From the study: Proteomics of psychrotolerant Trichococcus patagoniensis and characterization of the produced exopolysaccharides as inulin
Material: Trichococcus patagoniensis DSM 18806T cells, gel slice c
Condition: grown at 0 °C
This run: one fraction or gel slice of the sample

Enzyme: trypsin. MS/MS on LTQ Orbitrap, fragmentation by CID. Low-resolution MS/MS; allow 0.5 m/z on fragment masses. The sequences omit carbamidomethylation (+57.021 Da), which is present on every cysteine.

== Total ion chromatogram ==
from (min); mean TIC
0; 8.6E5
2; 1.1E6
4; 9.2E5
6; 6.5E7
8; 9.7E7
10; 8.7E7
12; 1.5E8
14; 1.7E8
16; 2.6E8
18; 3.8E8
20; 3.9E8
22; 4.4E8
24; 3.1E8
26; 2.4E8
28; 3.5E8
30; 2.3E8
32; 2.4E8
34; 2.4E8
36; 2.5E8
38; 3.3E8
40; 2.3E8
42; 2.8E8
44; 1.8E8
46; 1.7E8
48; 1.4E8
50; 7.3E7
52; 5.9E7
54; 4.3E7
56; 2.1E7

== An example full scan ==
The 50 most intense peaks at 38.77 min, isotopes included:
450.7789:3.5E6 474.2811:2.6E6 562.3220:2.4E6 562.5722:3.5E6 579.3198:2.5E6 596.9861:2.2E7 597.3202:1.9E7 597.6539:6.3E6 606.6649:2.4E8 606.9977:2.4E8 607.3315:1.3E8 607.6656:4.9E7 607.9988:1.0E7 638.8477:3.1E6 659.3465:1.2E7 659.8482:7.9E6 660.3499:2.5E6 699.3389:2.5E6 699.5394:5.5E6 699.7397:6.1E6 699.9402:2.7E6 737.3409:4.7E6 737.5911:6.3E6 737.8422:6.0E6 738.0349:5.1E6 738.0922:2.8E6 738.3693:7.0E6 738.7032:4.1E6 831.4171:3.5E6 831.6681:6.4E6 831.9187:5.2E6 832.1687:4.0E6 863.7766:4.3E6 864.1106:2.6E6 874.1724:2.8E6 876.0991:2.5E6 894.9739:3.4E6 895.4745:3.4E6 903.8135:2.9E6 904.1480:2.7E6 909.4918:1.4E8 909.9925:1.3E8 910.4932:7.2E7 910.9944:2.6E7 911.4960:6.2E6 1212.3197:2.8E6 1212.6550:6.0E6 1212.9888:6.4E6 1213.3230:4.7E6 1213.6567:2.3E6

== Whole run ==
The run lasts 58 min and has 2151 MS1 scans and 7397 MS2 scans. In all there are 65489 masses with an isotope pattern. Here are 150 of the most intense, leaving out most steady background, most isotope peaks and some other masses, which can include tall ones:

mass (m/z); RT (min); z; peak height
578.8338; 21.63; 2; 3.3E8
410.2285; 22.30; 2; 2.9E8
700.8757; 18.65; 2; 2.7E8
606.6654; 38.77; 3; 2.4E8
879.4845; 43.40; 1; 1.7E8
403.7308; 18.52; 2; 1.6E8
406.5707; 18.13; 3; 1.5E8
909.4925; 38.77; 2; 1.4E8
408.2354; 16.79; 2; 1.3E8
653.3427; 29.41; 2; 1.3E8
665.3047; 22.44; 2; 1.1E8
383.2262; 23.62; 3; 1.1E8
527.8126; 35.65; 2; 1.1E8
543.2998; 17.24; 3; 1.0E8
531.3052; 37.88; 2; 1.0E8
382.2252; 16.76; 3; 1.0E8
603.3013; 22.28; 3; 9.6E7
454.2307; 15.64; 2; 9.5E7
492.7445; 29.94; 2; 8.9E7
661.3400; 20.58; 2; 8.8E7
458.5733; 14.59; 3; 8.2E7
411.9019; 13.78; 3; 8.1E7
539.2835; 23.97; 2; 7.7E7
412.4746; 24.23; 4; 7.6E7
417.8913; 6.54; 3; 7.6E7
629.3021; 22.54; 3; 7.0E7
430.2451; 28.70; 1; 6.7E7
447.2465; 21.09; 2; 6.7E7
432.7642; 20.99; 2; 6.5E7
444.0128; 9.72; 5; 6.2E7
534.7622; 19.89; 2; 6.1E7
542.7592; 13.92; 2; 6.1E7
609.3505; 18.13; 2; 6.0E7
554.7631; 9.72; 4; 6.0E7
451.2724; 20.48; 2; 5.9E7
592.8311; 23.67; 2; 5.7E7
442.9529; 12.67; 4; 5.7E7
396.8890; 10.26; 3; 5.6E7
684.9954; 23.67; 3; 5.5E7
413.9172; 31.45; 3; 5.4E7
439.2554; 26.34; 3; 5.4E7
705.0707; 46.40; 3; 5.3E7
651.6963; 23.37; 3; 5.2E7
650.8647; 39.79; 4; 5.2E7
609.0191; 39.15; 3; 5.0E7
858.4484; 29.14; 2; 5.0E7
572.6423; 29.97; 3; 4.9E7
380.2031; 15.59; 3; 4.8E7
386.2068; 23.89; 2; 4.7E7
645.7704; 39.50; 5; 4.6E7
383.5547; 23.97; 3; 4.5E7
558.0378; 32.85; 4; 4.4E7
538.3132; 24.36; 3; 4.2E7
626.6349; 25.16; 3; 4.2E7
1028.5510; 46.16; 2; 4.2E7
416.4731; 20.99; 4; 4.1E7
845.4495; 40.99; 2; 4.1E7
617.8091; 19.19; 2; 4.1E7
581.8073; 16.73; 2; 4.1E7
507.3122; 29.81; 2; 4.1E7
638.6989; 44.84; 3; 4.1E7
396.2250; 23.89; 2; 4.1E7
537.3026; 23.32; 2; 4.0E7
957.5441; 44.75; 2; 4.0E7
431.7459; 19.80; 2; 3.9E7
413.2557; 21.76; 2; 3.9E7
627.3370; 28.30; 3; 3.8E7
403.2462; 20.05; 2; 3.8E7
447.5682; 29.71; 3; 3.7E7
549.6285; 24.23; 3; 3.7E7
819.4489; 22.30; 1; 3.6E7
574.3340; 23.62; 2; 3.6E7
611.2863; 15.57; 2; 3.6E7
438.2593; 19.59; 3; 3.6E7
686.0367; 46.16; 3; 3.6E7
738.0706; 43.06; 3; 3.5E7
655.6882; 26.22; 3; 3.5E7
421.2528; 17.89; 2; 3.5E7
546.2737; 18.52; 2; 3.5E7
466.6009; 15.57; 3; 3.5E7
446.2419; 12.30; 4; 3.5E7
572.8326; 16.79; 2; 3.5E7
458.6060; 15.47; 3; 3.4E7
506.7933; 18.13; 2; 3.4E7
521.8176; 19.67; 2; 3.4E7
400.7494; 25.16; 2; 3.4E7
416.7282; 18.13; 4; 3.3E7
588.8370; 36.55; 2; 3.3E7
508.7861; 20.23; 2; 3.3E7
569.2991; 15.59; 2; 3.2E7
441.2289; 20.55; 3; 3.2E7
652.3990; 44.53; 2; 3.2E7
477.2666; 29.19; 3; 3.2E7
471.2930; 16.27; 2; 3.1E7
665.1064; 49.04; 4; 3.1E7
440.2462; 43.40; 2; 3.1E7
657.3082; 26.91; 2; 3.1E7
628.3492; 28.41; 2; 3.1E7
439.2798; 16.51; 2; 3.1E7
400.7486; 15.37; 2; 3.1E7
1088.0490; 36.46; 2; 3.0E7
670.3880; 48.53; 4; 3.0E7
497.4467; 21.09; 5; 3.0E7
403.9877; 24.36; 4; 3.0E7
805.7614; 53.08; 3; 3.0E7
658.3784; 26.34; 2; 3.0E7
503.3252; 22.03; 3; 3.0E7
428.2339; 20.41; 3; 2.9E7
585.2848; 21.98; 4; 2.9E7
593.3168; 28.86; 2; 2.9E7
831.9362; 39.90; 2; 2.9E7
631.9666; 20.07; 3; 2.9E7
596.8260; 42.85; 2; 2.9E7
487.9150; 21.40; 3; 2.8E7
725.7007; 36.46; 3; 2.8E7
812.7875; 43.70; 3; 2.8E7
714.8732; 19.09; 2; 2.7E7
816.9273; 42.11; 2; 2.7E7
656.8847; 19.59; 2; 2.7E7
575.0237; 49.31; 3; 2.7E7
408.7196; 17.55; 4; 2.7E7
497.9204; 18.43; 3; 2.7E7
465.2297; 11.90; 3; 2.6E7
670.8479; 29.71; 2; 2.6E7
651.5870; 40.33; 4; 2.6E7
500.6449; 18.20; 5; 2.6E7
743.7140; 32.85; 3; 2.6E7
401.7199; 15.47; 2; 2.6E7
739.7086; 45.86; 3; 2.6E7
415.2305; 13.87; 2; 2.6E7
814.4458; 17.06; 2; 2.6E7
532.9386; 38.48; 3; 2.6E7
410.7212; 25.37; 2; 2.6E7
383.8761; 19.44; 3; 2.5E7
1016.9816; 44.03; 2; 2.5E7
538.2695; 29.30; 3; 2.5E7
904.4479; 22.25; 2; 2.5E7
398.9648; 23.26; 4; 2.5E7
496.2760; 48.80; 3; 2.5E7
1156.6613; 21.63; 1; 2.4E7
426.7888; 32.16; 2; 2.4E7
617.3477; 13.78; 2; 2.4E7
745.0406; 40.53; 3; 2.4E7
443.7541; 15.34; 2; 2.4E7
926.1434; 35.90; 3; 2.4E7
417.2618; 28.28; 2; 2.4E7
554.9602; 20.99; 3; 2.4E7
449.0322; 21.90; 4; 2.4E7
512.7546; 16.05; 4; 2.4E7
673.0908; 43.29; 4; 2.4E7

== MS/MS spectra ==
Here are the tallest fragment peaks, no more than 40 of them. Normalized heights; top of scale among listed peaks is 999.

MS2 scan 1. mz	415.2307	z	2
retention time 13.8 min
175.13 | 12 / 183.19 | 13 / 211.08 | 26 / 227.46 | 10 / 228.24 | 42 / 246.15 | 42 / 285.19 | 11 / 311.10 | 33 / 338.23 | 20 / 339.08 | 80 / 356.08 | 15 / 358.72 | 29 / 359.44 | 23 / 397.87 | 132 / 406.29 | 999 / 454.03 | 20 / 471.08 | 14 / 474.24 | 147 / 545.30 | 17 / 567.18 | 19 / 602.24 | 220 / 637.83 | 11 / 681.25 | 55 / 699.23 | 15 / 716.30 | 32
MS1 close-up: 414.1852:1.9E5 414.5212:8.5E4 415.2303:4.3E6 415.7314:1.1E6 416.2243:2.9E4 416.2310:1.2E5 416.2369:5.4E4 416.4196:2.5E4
Peptide: LNGADIAR
Posterior probability: 99%
From: Small ribosomal subunit protein uS3 (rpsC, A0A2T5IP89)
Peaks accounted for: 175.13 y1; 246.15 y2; 359.44 y3; 474.24 y4; 602.24 y6; 716.30 y7; 358.72 y7 2+; 211.08 b2-NH3; 338.23 b4-H2O; 339.08 b4-NH3; 454.03 b5-NH3; 406.29 p-H2O 2+

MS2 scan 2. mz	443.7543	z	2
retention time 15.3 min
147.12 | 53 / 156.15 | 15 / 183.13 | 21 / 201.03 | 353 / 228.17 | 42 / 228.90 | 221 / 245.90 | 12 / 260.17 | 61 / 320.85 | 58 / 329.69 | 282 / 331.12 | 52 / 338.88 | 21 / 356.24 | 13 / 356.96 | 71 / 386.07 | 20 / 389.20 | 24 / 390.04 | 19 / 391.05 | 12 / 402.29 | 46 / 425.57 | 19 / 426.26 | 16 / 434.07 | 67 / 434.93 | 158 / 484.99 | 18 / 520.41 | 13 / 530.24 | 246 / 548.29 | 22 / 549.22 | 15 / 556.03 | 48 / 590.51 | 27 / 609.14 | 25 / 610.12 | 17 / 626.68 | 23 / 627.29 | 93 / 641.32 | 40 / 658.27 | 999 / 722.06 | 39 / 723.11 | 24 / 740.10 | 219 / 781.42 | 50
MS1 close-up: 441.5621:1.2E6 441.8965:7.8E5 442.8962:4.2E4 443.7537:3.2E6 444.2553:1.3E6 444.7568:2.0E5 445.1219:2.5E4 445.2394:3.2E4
Peptide: DIQQAALK
Posterior probability: 99%
From: Large ribosomal subunit protein bL25 (rplY, A0A2T5IE17)
Peaks accounted for: 147.12 y1; 260.17 y2; 331.12 y3; 402.29 y4; 530.24 y5; 658.27 y6; 329.69 y6 2+; 228.90 b2; 356.96 b3; 556.03 b5; 627.29 b6; 740.10 b7; 641.32 y6-NH3; 609.14 b6-H2O; 201.03 a2; 434.93 p-H2O 2+

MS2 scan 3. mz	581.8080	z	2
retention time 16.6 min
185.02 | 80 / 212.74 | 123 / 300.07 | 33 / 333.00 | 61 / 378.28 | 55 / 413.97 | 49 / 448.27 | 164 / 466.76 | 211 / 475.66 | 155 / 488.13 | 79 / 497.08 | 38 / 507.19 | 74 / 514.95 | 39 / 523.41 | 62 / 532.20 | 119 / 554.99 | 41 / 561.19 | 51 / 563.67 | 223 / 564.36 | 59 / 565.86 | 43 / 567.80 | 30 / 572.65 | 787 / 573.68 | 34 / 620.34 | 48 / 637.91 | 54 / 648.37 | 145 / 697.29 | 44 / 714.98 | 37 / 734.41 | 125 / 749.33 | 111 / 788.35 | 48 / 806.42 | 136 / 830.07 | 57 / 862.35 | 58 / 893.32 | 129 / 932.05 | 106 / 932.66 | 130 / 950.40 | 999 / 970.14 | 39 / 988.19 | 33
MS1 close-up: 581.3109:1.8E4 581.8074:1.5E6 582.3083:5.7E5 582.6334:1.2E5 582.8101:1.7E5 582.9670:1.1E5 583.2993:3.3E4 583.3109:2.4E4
Peptide: VIGSGTSLDSAR
Posterior probability: 99%
From: L-lactate dehydrogenase (ldh, A0A2T5IPC0)
Peaks accounted for: 333.00 y3; 448.27 y4; 561.19 y5; 648.37 y6; 749.33 y7; 806.42 y8; 893.32 y9; 950.40 y10; 475.66 y10 2+; 532.20 y11 2+; 788.35 y8-H2O; 466.76 y10-H2O 2+; 497.08 b6-H2O; 697.29 b8-H2O; 185.02 a2; 572.65 p-H2O 2+

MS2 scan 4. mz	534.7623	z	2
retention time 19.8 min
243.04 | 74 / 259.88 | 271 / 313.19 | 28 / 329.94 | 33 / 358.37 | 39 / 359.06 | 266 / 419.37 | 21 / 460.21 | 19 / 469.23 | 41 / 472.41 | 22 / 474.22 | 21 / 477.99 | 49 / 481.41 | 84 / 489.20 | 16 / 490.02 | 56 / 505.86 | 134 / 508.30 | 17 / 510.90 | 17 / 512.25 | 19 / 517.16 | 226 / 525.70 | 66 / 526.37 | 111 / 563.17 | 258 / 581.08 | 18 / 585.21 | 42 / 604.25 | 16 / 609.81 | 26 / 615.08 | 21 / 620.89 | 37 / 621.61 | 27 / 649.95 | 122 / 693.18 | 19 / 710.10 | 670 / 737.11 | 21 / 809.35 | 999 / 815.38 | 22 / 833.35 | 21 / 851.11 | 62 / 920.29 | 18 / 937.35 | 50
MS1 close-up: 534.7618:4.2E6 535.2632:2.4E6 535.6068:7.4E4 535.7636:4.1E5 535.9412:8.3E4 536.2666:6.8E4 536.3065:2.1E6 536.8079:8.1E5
Peptide: MQVFGSSNKA
Posterior probability: 99%
From: Fructose-bisphosphate aldolase (C8U37_11733, A0A2T5IF45)
Peaks accounted for: 710.10 y7; 809.35 y8; 937.35 y9; 469.23 y9 2+; 259.88 b2; 359.06 b3; 649.95 b6; 737.11 b7; 851.11 b8; 243.04 b2-NH3; 833.35 b8-H2O; 477.99 a4; 505.86 b4 or y5; 563.17 y6 or b5; 525.70 p-H2O 2+; 526.37 p-NH3 2+

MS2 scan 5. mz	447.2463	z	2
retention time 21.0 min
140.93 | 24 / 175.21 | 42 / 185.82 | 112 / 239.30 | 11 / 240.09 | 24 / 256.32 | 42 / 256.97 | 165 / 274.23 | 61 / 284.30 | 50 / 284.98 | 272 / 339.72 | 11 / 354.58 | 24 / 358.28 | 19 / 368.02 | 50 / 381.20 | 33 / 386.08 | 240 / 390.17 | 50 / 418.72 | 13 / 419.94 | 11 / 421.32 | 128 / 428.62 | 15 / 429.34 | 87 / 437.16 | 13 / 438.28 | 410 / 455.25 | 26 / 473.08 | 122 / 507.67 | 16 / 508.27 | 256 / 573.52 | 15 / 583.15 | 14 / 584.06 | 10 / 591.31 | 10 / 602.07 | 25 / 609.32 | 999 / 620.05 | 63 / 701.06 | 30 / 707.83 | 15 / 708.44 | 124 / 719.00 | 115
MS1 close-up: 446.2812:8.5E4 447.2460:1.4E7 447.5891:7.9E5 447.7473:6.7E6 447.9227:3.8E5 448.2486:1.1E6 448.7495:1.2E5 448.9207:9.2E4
Peptide: GGAVTSFVR
Posterior probability: 99%
From: Elongation factor Ts (tsf, A0A2T5IK99)
Peaks accounted for: 175.21 y1; 274.23 y2; 421.32 y3; 508.27 y4; 609.32 y5; 708.44 y6; 354.58 y6 2+; 390.17 y7 2+; 185.82 b3; 284.98 b4; 386.08 b5; 473.08 b6; 620.05 b7; 381.20 y7-H2O 2+; 368.02 b5-H2O; 455.25 b6-H2O; 602.07 b7-H2O; 256.97 y2-NH3 or a4; 438.28 p-H2O 2+

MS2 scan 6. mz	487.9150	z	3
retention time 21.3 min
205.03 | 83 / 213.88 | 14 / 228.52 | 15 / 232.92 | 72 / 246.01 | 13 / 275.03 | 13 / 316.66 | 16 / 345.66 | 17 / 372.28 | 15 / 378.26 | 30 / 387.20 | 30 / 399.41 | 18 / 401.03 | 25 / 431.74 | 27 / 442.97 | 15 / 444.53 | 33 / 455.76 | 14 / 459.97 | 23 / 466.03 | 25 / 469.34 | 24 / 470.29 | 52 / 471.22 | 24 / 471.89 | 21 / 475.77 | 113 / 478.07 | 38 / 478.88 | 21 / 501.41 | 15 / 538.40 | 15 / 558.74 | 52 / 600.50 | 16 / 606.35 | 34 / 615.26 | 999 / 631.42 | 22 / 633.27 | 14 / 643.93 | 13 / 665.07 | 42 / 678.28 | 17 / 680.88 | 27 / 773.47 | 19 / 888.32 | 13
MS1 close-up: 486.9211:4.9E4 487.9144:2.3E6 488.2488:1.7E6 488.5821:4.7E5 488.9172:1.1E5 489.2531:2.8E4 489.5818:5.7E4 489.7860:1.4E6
Peptide: TMIDLDGTPNKEK
Posterior probability: 99%
From: Enolase (eno, A0A2T5IN80)
Peaks accounted for: 615.26 y5; 444.53 y8 2+; 558.74 y10 2+; 680.88 y12 2+; 232.92 b2; 378.26 y7-H2O 2+; 606.35 y11-H2O 2+; 205.03 a2

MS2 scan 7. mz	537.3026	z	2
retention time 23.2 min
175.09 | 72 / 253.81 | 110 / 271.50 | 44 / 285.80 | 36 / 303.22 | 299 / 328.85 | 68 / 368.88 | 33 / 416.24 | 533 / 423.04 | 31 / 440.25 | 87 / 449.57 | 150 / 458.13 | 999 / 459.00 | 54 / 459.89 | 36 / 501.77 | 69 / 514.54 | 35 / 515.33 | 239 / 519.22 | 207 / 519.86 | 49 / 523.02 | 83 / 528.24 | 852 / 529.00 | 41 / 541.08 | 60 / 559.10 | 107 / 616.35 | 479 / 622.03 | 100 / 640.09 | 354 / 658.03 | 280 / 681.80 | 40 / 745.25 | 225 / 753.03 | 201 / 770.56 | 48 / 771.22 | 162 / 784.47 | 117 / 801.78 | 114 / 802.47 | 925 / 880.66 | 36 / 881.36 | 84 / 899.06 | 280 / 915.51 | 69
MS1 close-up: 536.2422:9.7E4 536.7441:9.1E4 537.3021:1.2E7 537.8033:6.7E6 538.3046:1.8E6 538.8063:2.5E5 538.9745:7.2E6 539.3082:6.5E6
Peptide: ASIGETVLQR
Posterior probability: 99%
From: Foldase protein PrsA (prsA, A0A2T5IQV6)
Peaks accounted for: 175.09 y1; 303.22 y2; 416.24 y3; 515.33 y4; 616.35 y5; 745.25 y6; 802.47 y7; 915.51 y8; 501.77 y9 2+; 458.13 b5; 559.10 b6; 771.22 b8; 784.47 y7-H2O; 440.25 b5-H2O; 541.08 b6-H2O; 881.36 b9-H2O; 528.24 p-H2O 2+; 459.00 b5 13C

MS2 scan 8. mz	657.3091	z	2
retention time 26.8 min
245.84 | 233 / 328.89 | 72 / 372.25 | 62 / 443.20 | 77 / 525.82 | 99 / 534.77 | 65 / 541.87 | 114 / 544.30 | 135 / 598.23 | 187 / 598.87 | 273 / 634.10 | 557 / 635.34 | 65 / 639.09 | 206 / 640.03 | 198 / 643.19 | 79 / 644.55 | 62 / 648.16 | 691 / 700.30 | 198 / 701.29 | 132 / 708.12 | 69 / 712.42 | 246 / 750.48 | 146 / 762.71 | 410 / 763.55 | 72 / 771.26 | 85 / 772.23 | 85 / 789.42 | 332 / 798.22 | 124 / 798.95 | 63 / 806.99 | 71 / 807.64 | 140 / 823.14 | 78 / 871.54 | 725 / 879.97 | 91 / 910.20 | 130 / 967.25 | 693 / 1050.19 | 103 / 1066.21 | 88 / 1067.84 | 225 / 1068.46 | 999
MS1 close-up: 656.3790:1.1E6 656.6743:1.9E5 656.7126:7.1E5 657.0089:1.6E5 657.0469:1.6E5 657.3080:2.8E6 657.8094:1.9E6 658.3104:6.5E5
Peptide: NMTGSDFAEITK
Posterior probability: 99%
From: Large ribosomal subunit protein uL2 (rplB, A0A2T5IPC1)
Peaks accounted for: 708.12 y6; 823.14 y7; 910.20 y8; 967.25 y9; 1068.46 y10; 534.77 y10 2+; 245.84 b2; 1066.21 b10; 525.82 y10-H2O 2+; 328.89 b3-H2O; 806.99 b8-NH3; 648.16 p-H2O 2+

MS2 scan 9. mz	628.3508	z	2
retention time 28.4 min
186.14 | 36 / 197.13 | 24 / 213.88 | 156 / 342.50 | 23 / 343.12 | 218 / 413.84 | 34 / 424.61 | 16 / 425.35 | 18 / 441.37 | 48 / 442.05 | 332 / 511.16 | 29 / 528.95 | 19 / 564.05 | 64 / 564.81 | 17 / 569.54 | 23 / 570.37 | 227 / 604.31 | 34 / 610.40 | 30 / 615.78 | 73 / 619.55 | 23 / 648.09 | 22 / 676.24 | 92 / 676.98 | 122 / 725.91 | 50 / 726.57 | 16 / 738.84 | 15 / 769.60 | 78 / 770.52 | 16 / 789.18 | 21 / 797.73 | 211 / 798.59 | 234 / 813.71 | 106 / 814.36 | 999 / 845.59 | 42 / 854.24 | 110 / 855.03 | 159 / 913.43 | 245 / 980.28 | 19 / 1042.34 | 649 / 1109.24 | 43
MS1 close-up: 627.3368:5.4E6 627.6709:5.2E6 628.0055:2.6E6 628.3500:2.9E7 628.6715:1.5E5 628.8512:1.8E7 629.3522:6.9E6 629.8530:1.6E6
Peptide: NVEVPISQLEK
Posterior probability: 99%
From: Glutamine synthetase (C8U37_111101, A0A2T5IJL2)
Peaks accounted for: 604.31 y5; 814.36 y7; 913.43 y8; 1042.34 y9; 213.88 b2; 343.12 b3; 442.05 b4; 1109.24 b10; 197.13 b2-NH3; 186.14 a2; 511.16 a5

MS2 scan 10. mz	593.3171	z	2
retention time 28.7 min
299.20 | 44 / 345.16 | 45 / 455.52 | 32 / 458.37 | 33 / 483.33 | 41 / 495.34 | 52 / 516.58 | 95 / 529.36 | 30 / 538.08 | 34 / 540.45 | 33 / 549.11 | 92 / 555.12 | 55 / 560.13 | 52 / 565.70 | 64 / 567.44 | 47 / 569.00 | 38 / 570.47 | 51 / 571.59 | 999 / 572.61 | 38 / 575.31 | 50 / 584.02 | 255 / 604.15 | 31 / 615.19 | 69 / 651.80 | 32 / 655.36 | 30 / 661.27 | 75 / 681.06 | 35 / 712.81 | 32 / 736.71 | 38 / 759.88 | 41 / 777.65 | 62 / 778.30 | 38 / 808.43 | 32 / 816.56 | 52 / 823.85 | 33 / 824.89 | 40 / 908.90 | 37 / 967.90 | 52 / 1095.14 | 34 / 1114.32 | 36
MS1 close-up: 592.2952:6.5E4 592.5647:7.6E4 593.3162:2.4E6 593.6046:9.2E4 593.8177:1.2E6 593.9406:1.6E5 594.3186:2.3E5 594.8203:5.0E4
Peptide: DNGNDVIIGIR
Posterior probability: 90%
From: Ketol-acid reductoisomerase (NADP(+)) (ilvC, A0A2T5IKW6)
Peaks accounted for: 345.16 y3; 458.37 y4; 571.59 y5; 615.19 b6; 584.02 p-H2O 2+; 572.61 y5 13C

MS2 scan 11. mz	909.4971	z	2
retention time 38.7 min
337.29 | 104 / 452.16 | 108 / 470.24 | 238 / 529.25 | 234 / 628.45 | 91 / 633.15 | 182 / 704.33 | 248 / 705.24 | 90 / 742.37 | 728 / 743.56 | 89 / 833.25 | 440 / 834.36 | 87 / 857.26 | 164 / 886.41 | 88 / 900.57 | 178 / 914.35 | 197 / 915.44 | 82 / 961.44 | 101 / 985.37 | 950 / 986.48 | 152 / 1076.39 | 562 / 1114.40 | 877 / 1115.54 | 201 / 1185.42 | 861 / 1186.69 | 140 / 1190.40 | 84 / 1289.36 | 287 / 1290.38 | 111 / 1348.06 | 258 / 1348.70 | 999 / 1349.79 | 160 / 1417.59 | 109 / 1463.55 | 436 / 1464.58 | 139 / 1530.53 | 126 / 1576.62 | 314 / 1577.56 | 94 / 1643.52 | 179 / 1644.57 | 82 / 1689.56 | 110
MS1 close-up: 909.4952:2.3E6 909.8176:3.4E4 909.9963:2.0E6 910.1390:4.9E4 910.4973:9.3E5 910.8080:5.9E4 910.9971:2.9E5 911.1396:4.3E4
Peptide: KLLDYAEAGDNVGALLR
Posterior probability: 99%
From: Elongation factor Tu (tuf, A0A2T5IP87)
Peaks accounted for: 529.25 y5; 628.45 y6; 742.37 y7; 857.26 y8; 914.35 y9; 985.37 y10; 1114.40 y11; 1185.42 y12; 1348.70 y13; 1463.55 y14; 1576.62 y15; 1689.56 y16; 470.24 b4; 633.15 b5; 704.33 b6; 833.25 b7; 961.44 b9; 1076.39 b10; 1190.40 b11; 1289.36 b12; 1417.59 b14; 1530.53 b15; 1643.52 b16; 337.29 b3-H2O; 452.16 b4-H2O; 886.41 b8-H2O; 900.57 p-H2O 2+; 705.24 b6 13C; 743.56 y7 13C; 834.36 b7 13C; 915.44 y9 13C; 986.48 y10 13C; 1115.54 y11 13C; 1290.38 b12 13C; 1349.79 y13 13C; 1464.58 y14 13C; 1577.56 y15 13C; 1644.57 b16 13C

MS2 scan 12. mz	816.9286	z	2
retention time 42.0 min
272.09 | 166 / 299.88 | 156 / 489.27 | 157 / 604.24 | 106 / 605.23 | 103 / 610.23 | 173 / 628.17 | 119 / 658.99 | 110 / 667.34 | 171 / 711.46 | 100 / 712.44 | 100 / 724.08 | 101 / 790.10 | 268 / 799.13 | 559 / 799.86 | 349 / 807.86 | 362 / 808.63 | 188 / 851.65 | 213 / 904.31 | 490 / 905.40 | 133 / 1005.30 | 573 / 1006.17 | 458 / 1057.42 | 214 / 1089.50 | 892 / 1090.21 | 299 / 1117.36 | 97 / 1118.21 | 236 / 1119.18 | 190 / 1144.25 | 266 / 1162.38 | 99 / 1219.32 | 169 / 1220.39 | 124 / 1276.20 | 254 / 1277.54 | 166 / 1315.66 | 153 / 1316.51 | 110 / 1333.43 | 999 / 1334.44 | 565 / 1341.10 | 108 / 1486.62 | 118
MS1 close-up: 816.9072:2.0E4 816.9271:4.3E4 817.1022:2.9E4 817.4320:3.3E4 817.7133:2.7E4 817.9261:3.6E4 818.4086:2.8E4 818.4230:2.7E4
Peptide: WLGGTLTNWDTIQK
Posterior probability: 99%
From: Small ribosomal subunit protein uS2 (rpsB, A0A2T5IKB4)
Peaks accounted for: 489.27 y4; 604.24 y5; 790.10 y6; 904.31 y7; 1005.30 y8; 1118.21 y9; 1219.32 y10; 1276.20 y11; 1333.43 y12; 667.34 y12 2+; 724.08 y13 2+; 299.88 b2; 628.17 b6; 1144.25 b10; 1486.62 b13; 272.09 a2; 610.23 y10 2+ or b6-H2O; 807.86 p-H2O 2+; 905.40 y7 13C; 1006.17 y8 13C; 1119.18 y9 13C; 1220.39 y10 13C; 1334.44 y12 13C

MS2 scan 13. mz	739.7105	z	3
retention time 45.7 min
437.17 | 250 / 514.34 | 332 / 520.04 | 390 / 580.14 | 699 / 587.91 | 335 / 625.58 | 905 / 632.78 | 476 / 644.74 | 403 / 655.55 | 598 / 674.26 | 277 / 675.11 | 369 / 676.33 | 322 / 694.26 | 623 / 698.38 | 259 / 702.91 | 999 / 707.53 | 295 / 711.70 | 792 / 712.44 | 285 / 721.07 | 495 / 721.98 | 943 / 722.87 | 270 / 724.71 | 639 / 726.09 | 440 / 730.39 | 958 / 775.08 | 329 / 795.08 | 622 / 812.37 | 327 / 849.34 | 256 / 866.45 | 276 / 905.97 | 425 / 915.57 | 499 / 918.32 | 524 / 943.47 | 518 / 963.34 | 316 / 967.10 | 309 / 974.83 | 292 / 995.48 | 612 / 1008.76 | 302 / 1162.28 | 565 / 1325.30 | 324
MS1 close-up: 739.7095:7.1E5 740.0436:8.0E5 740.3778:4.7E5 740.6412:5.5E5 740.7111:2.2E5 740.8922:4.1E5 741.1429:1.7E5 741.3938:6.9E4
Peptide: AHASNVGIASNLESAAGFLMEK
Posterior probability: 90%
From: Phosphoglycerate kinase (pgk, A0A2T5IN96)
Peaks accounted for: 520.04 y4; 795.08 y7; 866.45 y8; 655.55 y12 2+; 698.38 y13 2+; 580.14 b6; 632.78 b13 2+; 711.70 b15 2+; 905.97 b19 2+; 849.34 b18 2+ or y8-NH3

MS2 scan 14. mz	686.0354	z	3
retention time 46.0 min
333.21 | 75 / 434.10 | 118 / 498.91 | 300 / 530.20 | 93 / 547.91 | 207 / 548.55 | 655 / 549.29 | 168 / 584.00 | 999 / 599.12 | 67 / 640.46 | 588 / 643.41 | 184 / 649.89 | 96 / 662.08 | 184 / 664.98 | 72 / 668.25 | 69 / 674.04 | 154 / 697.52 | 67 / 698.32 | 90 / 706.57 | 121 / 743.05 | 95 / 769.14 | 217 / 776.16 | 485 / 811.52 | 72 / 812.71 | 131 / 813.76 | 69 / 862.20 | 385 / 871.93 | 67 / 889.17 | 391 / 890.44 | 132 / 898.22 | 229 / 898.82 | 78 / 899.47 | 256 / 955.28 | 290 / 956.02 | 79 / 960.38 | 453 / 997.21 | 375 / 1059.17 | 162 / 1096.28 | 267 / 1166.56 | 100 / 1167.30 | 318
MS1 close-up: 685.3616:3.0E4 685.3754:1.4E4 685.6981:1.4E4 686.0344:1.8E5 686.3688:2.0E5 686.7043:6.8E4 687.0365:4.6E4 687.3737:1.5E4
Peptide: IQEVEGIEVVAINDLTDAK
Posterior probability: 99%
From: Glyceraldehyde-3-phosphate dehydrogenase (C8U37_105161, A0A2T5IN64)
Peaks accounted for: 434.10 y4; 662.08 y6; 776.16 y7; 889.17 y8; 960.38 y9; 1059.17 y10; 530.20 y10 2+; 599.12 b5; 769.14 b7; 898.22 b8; 997.21 b9; 498.91 b9 2+; 1096.28 b10; 548.55 b10 2+; 1167.30 b11; 584.00 b11 2+; 640.46 b12 2+; 698.32 b13 2+; 811.52 b15 2+; 862.20 b16 2+; 955.28 b18 2+; 898.82 y17-H2O 2+

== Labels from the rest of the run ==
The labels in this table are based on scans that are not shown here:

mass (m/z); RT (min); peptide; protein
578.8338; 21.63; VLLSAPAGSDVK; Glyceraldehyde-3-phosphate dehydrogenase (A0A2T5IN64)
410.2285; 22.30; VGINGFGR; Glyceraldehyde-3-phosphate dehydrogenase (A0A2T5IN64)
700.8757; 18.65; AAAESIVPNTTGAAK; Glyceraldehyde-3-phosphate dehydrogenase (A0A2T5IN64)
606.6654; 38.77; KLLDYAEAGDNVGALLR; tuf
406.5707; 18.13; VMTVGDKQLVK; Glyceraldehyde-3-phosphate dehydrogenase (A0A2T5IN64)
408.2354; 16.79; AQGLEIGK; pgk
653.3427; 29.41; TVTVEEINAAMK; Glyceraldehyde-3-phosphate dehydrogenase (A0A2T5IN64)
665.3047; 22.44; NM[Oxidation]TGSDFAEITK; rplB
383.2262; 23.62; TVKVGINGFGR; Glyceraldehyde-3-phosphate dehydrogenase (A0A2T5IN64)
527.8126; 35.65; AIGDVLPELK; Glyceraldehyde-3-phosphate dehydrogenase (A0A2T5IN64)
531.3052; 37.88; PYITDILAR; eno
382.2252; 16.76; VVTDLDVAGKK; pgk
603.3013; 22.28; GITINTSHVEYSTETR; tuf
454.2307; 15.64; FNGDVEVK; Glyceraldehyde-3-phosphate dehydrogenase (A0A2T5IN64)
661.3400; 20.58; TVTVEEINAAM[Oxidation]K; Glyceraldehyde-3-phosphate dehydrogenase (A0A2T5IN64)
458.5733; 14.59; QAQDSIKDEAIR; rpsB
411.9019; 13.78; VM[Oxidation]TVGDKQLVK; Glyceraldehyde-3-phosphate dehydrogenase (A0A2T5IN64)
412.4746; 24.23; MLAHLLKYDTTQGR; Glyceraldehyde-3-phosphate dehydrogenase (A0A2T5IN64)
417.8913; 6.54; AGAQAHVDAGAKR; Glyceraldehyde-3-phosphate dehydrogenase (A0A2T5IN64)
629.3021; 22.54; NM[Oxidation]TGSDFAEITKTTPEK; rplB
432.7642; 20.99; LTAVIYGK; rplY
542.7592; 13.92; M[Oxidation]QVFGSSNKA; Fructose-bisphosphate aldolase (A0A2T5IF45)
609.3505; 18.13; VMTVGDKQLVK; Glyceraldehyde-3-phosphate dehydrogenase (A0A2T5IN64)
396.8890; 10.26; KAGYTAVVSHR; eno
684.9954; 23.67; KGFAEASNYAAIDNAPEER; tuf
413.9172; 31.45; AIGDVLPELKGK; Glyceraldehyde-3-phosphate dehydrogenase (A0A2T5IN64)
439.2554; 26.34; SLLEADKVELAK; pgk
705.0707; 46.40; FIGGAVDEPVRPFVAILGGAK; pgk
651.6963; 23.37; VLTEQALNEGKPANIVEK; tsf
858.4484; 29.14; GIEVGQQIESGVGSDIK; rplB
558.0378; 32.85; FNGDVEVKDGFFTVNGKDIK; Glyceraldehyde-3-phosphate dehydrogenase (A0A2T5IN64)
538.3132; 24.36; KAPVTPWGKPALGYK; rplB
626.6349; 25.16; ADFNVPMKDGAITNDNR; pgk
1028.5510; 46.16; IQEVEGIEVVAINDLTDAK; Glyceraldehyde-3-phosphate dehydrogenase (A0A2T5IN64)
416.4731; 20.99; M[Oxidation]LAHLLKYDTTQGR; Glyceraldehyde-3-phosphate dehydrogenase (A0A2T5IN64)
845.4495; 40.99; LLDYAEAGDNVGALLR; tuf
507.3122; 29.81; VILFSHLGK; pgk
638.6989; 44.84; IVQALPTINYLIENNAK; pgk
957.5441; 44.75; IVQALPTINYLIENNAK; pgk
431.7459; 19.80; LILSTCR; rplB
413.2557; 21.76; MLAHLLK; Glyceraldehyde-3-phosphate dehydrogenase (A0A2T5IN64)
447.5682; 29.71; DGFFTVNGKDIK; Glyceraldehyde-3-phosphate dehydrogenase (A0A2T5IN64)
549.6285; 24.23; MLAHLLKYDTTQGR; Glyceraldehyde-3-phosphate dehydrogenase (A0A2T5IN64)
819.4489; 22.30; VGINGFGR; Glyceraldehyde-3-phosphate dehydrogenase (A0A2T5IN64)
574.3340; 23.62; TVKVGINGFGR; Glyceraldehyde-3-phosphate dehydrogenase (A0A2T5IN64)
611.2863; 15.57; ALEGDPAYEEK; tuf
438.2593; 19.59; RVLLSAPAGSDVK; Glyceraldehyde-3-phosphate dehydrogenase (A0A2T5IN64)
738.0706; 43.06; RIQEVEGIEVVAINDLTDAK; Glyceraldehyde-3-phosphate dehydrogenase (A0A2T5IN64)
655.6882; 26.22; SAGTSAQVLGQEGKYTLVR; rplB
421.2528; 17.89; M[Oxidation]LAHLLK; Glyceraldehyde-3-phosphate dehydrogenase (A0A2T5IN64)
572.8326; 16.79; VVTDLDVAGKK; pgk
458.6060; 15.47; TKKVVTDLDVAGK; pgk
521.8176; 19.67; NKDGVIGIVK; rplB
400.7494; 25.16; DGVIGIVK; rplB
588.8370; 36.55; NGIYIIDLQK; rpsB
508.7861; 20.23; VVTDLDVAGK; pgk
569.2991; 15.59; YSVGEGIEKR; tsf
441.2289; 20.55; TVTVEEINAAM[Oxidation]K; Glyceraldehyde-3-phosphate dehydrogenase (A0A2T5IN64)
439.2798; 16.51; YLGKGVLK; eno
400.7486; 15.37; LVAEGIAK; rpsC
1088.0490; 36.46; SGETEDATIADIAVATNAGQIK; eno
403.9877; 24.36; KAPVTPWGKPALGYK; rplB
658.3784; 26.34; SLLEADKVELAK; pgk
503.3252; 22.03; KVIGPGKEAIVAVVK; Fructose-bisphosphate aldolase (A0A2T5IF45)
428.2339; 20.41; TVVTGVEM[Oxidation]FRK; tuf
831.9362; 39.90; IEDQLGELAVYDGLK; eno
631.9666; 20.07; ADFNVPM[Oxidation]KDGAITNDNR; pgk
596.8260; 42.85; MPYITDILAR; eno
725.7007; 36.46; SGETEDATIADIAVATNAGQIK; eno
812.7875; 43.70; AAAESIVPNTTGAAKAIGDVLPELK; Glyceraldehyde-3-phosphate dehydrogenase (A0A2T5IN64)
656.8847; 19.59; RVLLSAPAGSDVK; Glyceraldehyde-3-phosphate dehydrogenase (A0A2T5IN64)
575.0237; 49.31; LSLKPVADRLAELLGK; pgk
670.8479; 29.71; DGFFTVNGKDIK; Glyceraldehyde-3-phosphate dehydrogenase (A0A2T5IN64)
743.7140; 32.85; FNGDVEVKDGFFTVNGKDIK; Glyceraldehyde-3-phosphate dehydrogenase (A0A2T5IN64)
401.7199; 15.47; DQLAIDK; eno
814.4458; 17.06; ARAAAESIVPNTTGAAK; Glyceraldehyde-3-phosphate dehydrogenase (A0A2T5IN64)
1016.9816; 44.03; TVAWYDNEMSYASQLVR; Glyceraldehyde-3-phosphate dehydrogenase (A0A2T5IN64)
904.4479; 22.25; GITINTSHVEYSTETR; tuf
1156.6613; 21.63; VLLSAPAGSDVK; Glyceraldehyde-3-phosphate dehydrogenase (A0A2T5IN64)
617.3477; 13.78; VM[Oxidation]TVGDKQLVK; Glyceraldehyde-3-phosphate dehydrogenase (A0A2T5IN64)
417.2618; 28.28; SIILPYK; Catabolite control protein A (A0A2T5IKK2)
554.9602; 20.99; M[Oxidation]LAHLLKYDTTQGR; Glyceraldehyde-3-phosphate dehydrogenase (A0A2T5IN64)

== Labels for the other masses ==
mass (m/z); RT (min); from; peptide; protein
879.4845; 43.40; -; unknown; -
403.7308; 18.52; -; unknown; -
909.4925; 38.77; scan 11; KLLDYAEAGDNVGALLR; tuf
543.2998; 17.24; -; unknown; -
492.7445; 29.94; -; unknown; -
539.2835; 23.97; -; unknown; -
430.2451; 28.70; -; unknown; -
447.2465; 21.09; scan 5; GGAVTSFVR; tsf
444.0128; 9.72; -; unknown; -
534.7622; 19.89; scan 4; MQVFGSSNKA; Fructose-bisphosphate aldolase (A0A2T5IF45)
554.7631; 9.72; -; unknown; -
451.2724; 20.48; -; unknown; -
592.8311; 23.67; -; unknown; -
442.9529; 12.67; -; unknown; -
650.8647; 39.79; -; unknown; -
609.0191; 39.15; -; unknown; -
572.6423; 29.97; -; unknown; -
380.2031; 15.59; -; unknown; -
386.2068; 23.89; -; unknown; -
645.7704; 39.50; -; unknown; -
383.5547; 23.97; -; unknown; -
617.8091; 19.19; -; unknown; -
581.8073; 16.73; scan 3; VIGSGTSLDSAR; ldh
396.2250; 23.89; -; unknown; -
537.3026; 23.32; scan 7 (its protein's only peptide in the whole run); ASIGETVLQR; prsA (rests on one peptide)
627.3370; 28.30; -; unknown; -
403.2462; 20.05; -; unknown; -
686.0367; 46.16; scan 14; IQEVEGIEVVAINDLTDAK; Glyceraldehyde-3-phosphate dehydrogenase (A0A2T5IN64)
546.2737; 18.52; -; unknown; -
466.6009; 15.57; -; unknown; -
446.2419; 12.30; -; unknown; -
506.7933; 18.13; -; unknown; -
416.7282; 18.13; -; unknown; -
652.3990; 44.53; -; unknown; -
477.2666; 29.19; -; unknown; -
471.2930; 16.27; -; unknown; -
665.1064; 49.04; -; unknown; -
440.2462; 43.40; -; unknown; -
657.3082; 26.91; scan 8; NMTGSDFAEITK; rplB
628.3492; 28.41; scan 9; NVEVPISQLEK; Glutamine synthetase (A0A2T5IJL2)
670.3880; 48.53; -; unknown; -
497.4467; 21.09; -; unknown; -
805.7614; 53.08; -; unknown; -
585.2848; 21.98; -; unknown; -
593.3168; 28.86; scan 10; DNGNDVIIGIR; ilvC
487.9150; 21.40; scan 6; TMIDLDGTPNKEK; eno
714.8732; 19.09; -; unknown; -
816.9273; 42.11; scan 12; WLGGTLTNWDTIQK; rpsB
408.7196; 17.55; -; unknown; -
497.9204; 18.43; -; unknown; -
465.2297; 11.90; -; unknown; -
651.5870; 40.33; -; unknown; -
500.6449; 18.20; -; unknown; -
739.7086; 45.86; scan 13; AHASNVGIASNLESAAGFLMEK; pgk
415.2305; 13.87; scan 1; LNGADIAR; rpsC
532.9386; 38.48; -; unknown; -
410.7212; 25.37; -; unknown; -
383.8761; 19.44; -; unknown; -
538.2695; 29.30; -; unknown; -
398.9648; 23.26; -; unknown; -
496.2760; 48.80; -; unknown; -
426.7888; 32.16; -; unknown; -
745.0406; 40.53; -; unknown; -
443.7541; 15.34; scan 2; DIQQAALK; rplY
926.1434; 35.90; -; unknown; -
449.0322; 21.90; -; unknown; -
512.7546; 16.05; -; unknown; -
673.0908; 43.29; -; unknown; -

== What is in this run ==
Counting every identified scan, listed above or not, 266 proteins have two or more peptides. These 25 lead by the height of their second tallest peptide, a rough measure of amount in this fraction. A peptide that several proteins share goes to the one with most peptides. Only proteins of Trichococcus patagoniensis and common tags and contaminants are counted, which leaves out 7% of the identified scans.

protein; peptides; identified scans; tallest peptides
Glyceraldehyde-3-phosphate dehydrogenase (C8U37_105161, A0A2T5IN64); 39; 136; 3.3E8 2.9E8 2.7E8
Elongation factor Tu (tuf, A0A2T5IP87); 36; 73; 2.4E8 1.2E8 9.6E7
Large ribosomal subunit protein uL2 (rplB, A0A2T5IPC1); 40; 83; 1.1E8 7.0E7 5.0E7
Enolase (eno, A0A2T5IN80); 46; 111; 1.0E8 5.6E7 5.1E7
Phosphoglycerate kinase (pgk, A0A2T5IN96); 42; 75; 1.3E8 5.4E7 5.3E7
Elongation factor Ts (tsf, A0A2T5IK99); 25; 46; 6.7E7 5.2E7 3.2E7
Small ribosomal subunit protein uS2 (rpsB, A0A2T5IKB4); 23; 34; 8.2E7 3.3E7 2.7E7
Fructose-bisphosphate aldolase (C8U37_11733, A0A2T5IF45); 23; 36; 6.1E7 3.0E7 1.9E7
Small ribosomal subunit protein uS3 (rpsC, A0A2T5IP89); 14; 16; 3.1E7 2.6E7 1.1E7
Large ribosomal subunit protein bL25 (rplY, A0A2T5IE17); 22; 30; 6.5E7 2.4E7 2.3E7
Catabolite control protein A (C8U37_109115, A0A2T5IKK2); 24; 39; 2.4E7 2.0E7 1.8E7
PTS system mannose-specific EIIAB component (C8U37_10881, A0A2T5IL11); 22; 30; 2.0E7 1.9E7 1.5E7
Ketol-acid reductoisomerase (NADP(+)) (ilvC, A0A2T5IKW6); 23; 41; 2.9E7 1.8E7 1.4E7
ATP-dependent 6-phosphofructokinase (pfkA, A0A2T5ILH8); 16; 19; 2.0E7 1.8E7 1.6E7
Large ribosomal subunit protein uL1 (rplA, A0A2T5IJB3); 19; 27; 5.9E7 1.6E7 1.2E7
L-lactate dehydrogenase (ldh, A0A2T5IPC0); 12; 14; 4.1E7 1.1E7 5.5E6
Ribose-phosphate pyrophosphokinase (prs, A0A2T5IPA8); 12; 17; 1.6E7 8.6E6 3.5E6
DEAD-box ATP-dependent RNA helicase CshB (cshB, A0A2T5ILC8); 21; 26; 1.4E7 8.5E6 7.6E6
Glutamine synthetase (C8U37_111101, A0A2T5IJL2); 21; 30; 3.1E7 8.4E6 6.2E6
Aspartokinase (C8U37_105124, A0A2T5IN30); 14; 18; 1.4E7 8.3E6 6.7E6
Phosphoserine aminotransferase (serC, A0A2T5IN74); 14; 17; 8.9E6 7.9E6 6.6E6
Nucleic acid-binding protein (C8U37_101108, A0A2T5IR17); 4; 8; 9.4E6 7.4E6 2.7E6
Glucose-6-phosphate isomerase (pgi, A0A2T5IJ61); 18; 26; 1.7E7 7.2E6 5.5E6
Flotillin-like protein FloA (floA, A0A2T5IAC3); 14; 17; 8.3E6 6.9E6 4.0E6
Formate acetyltransferase (C8U37_10827, A0A2T5IKY9); 22; 31; 7.1E6 6.7E6 6.1E6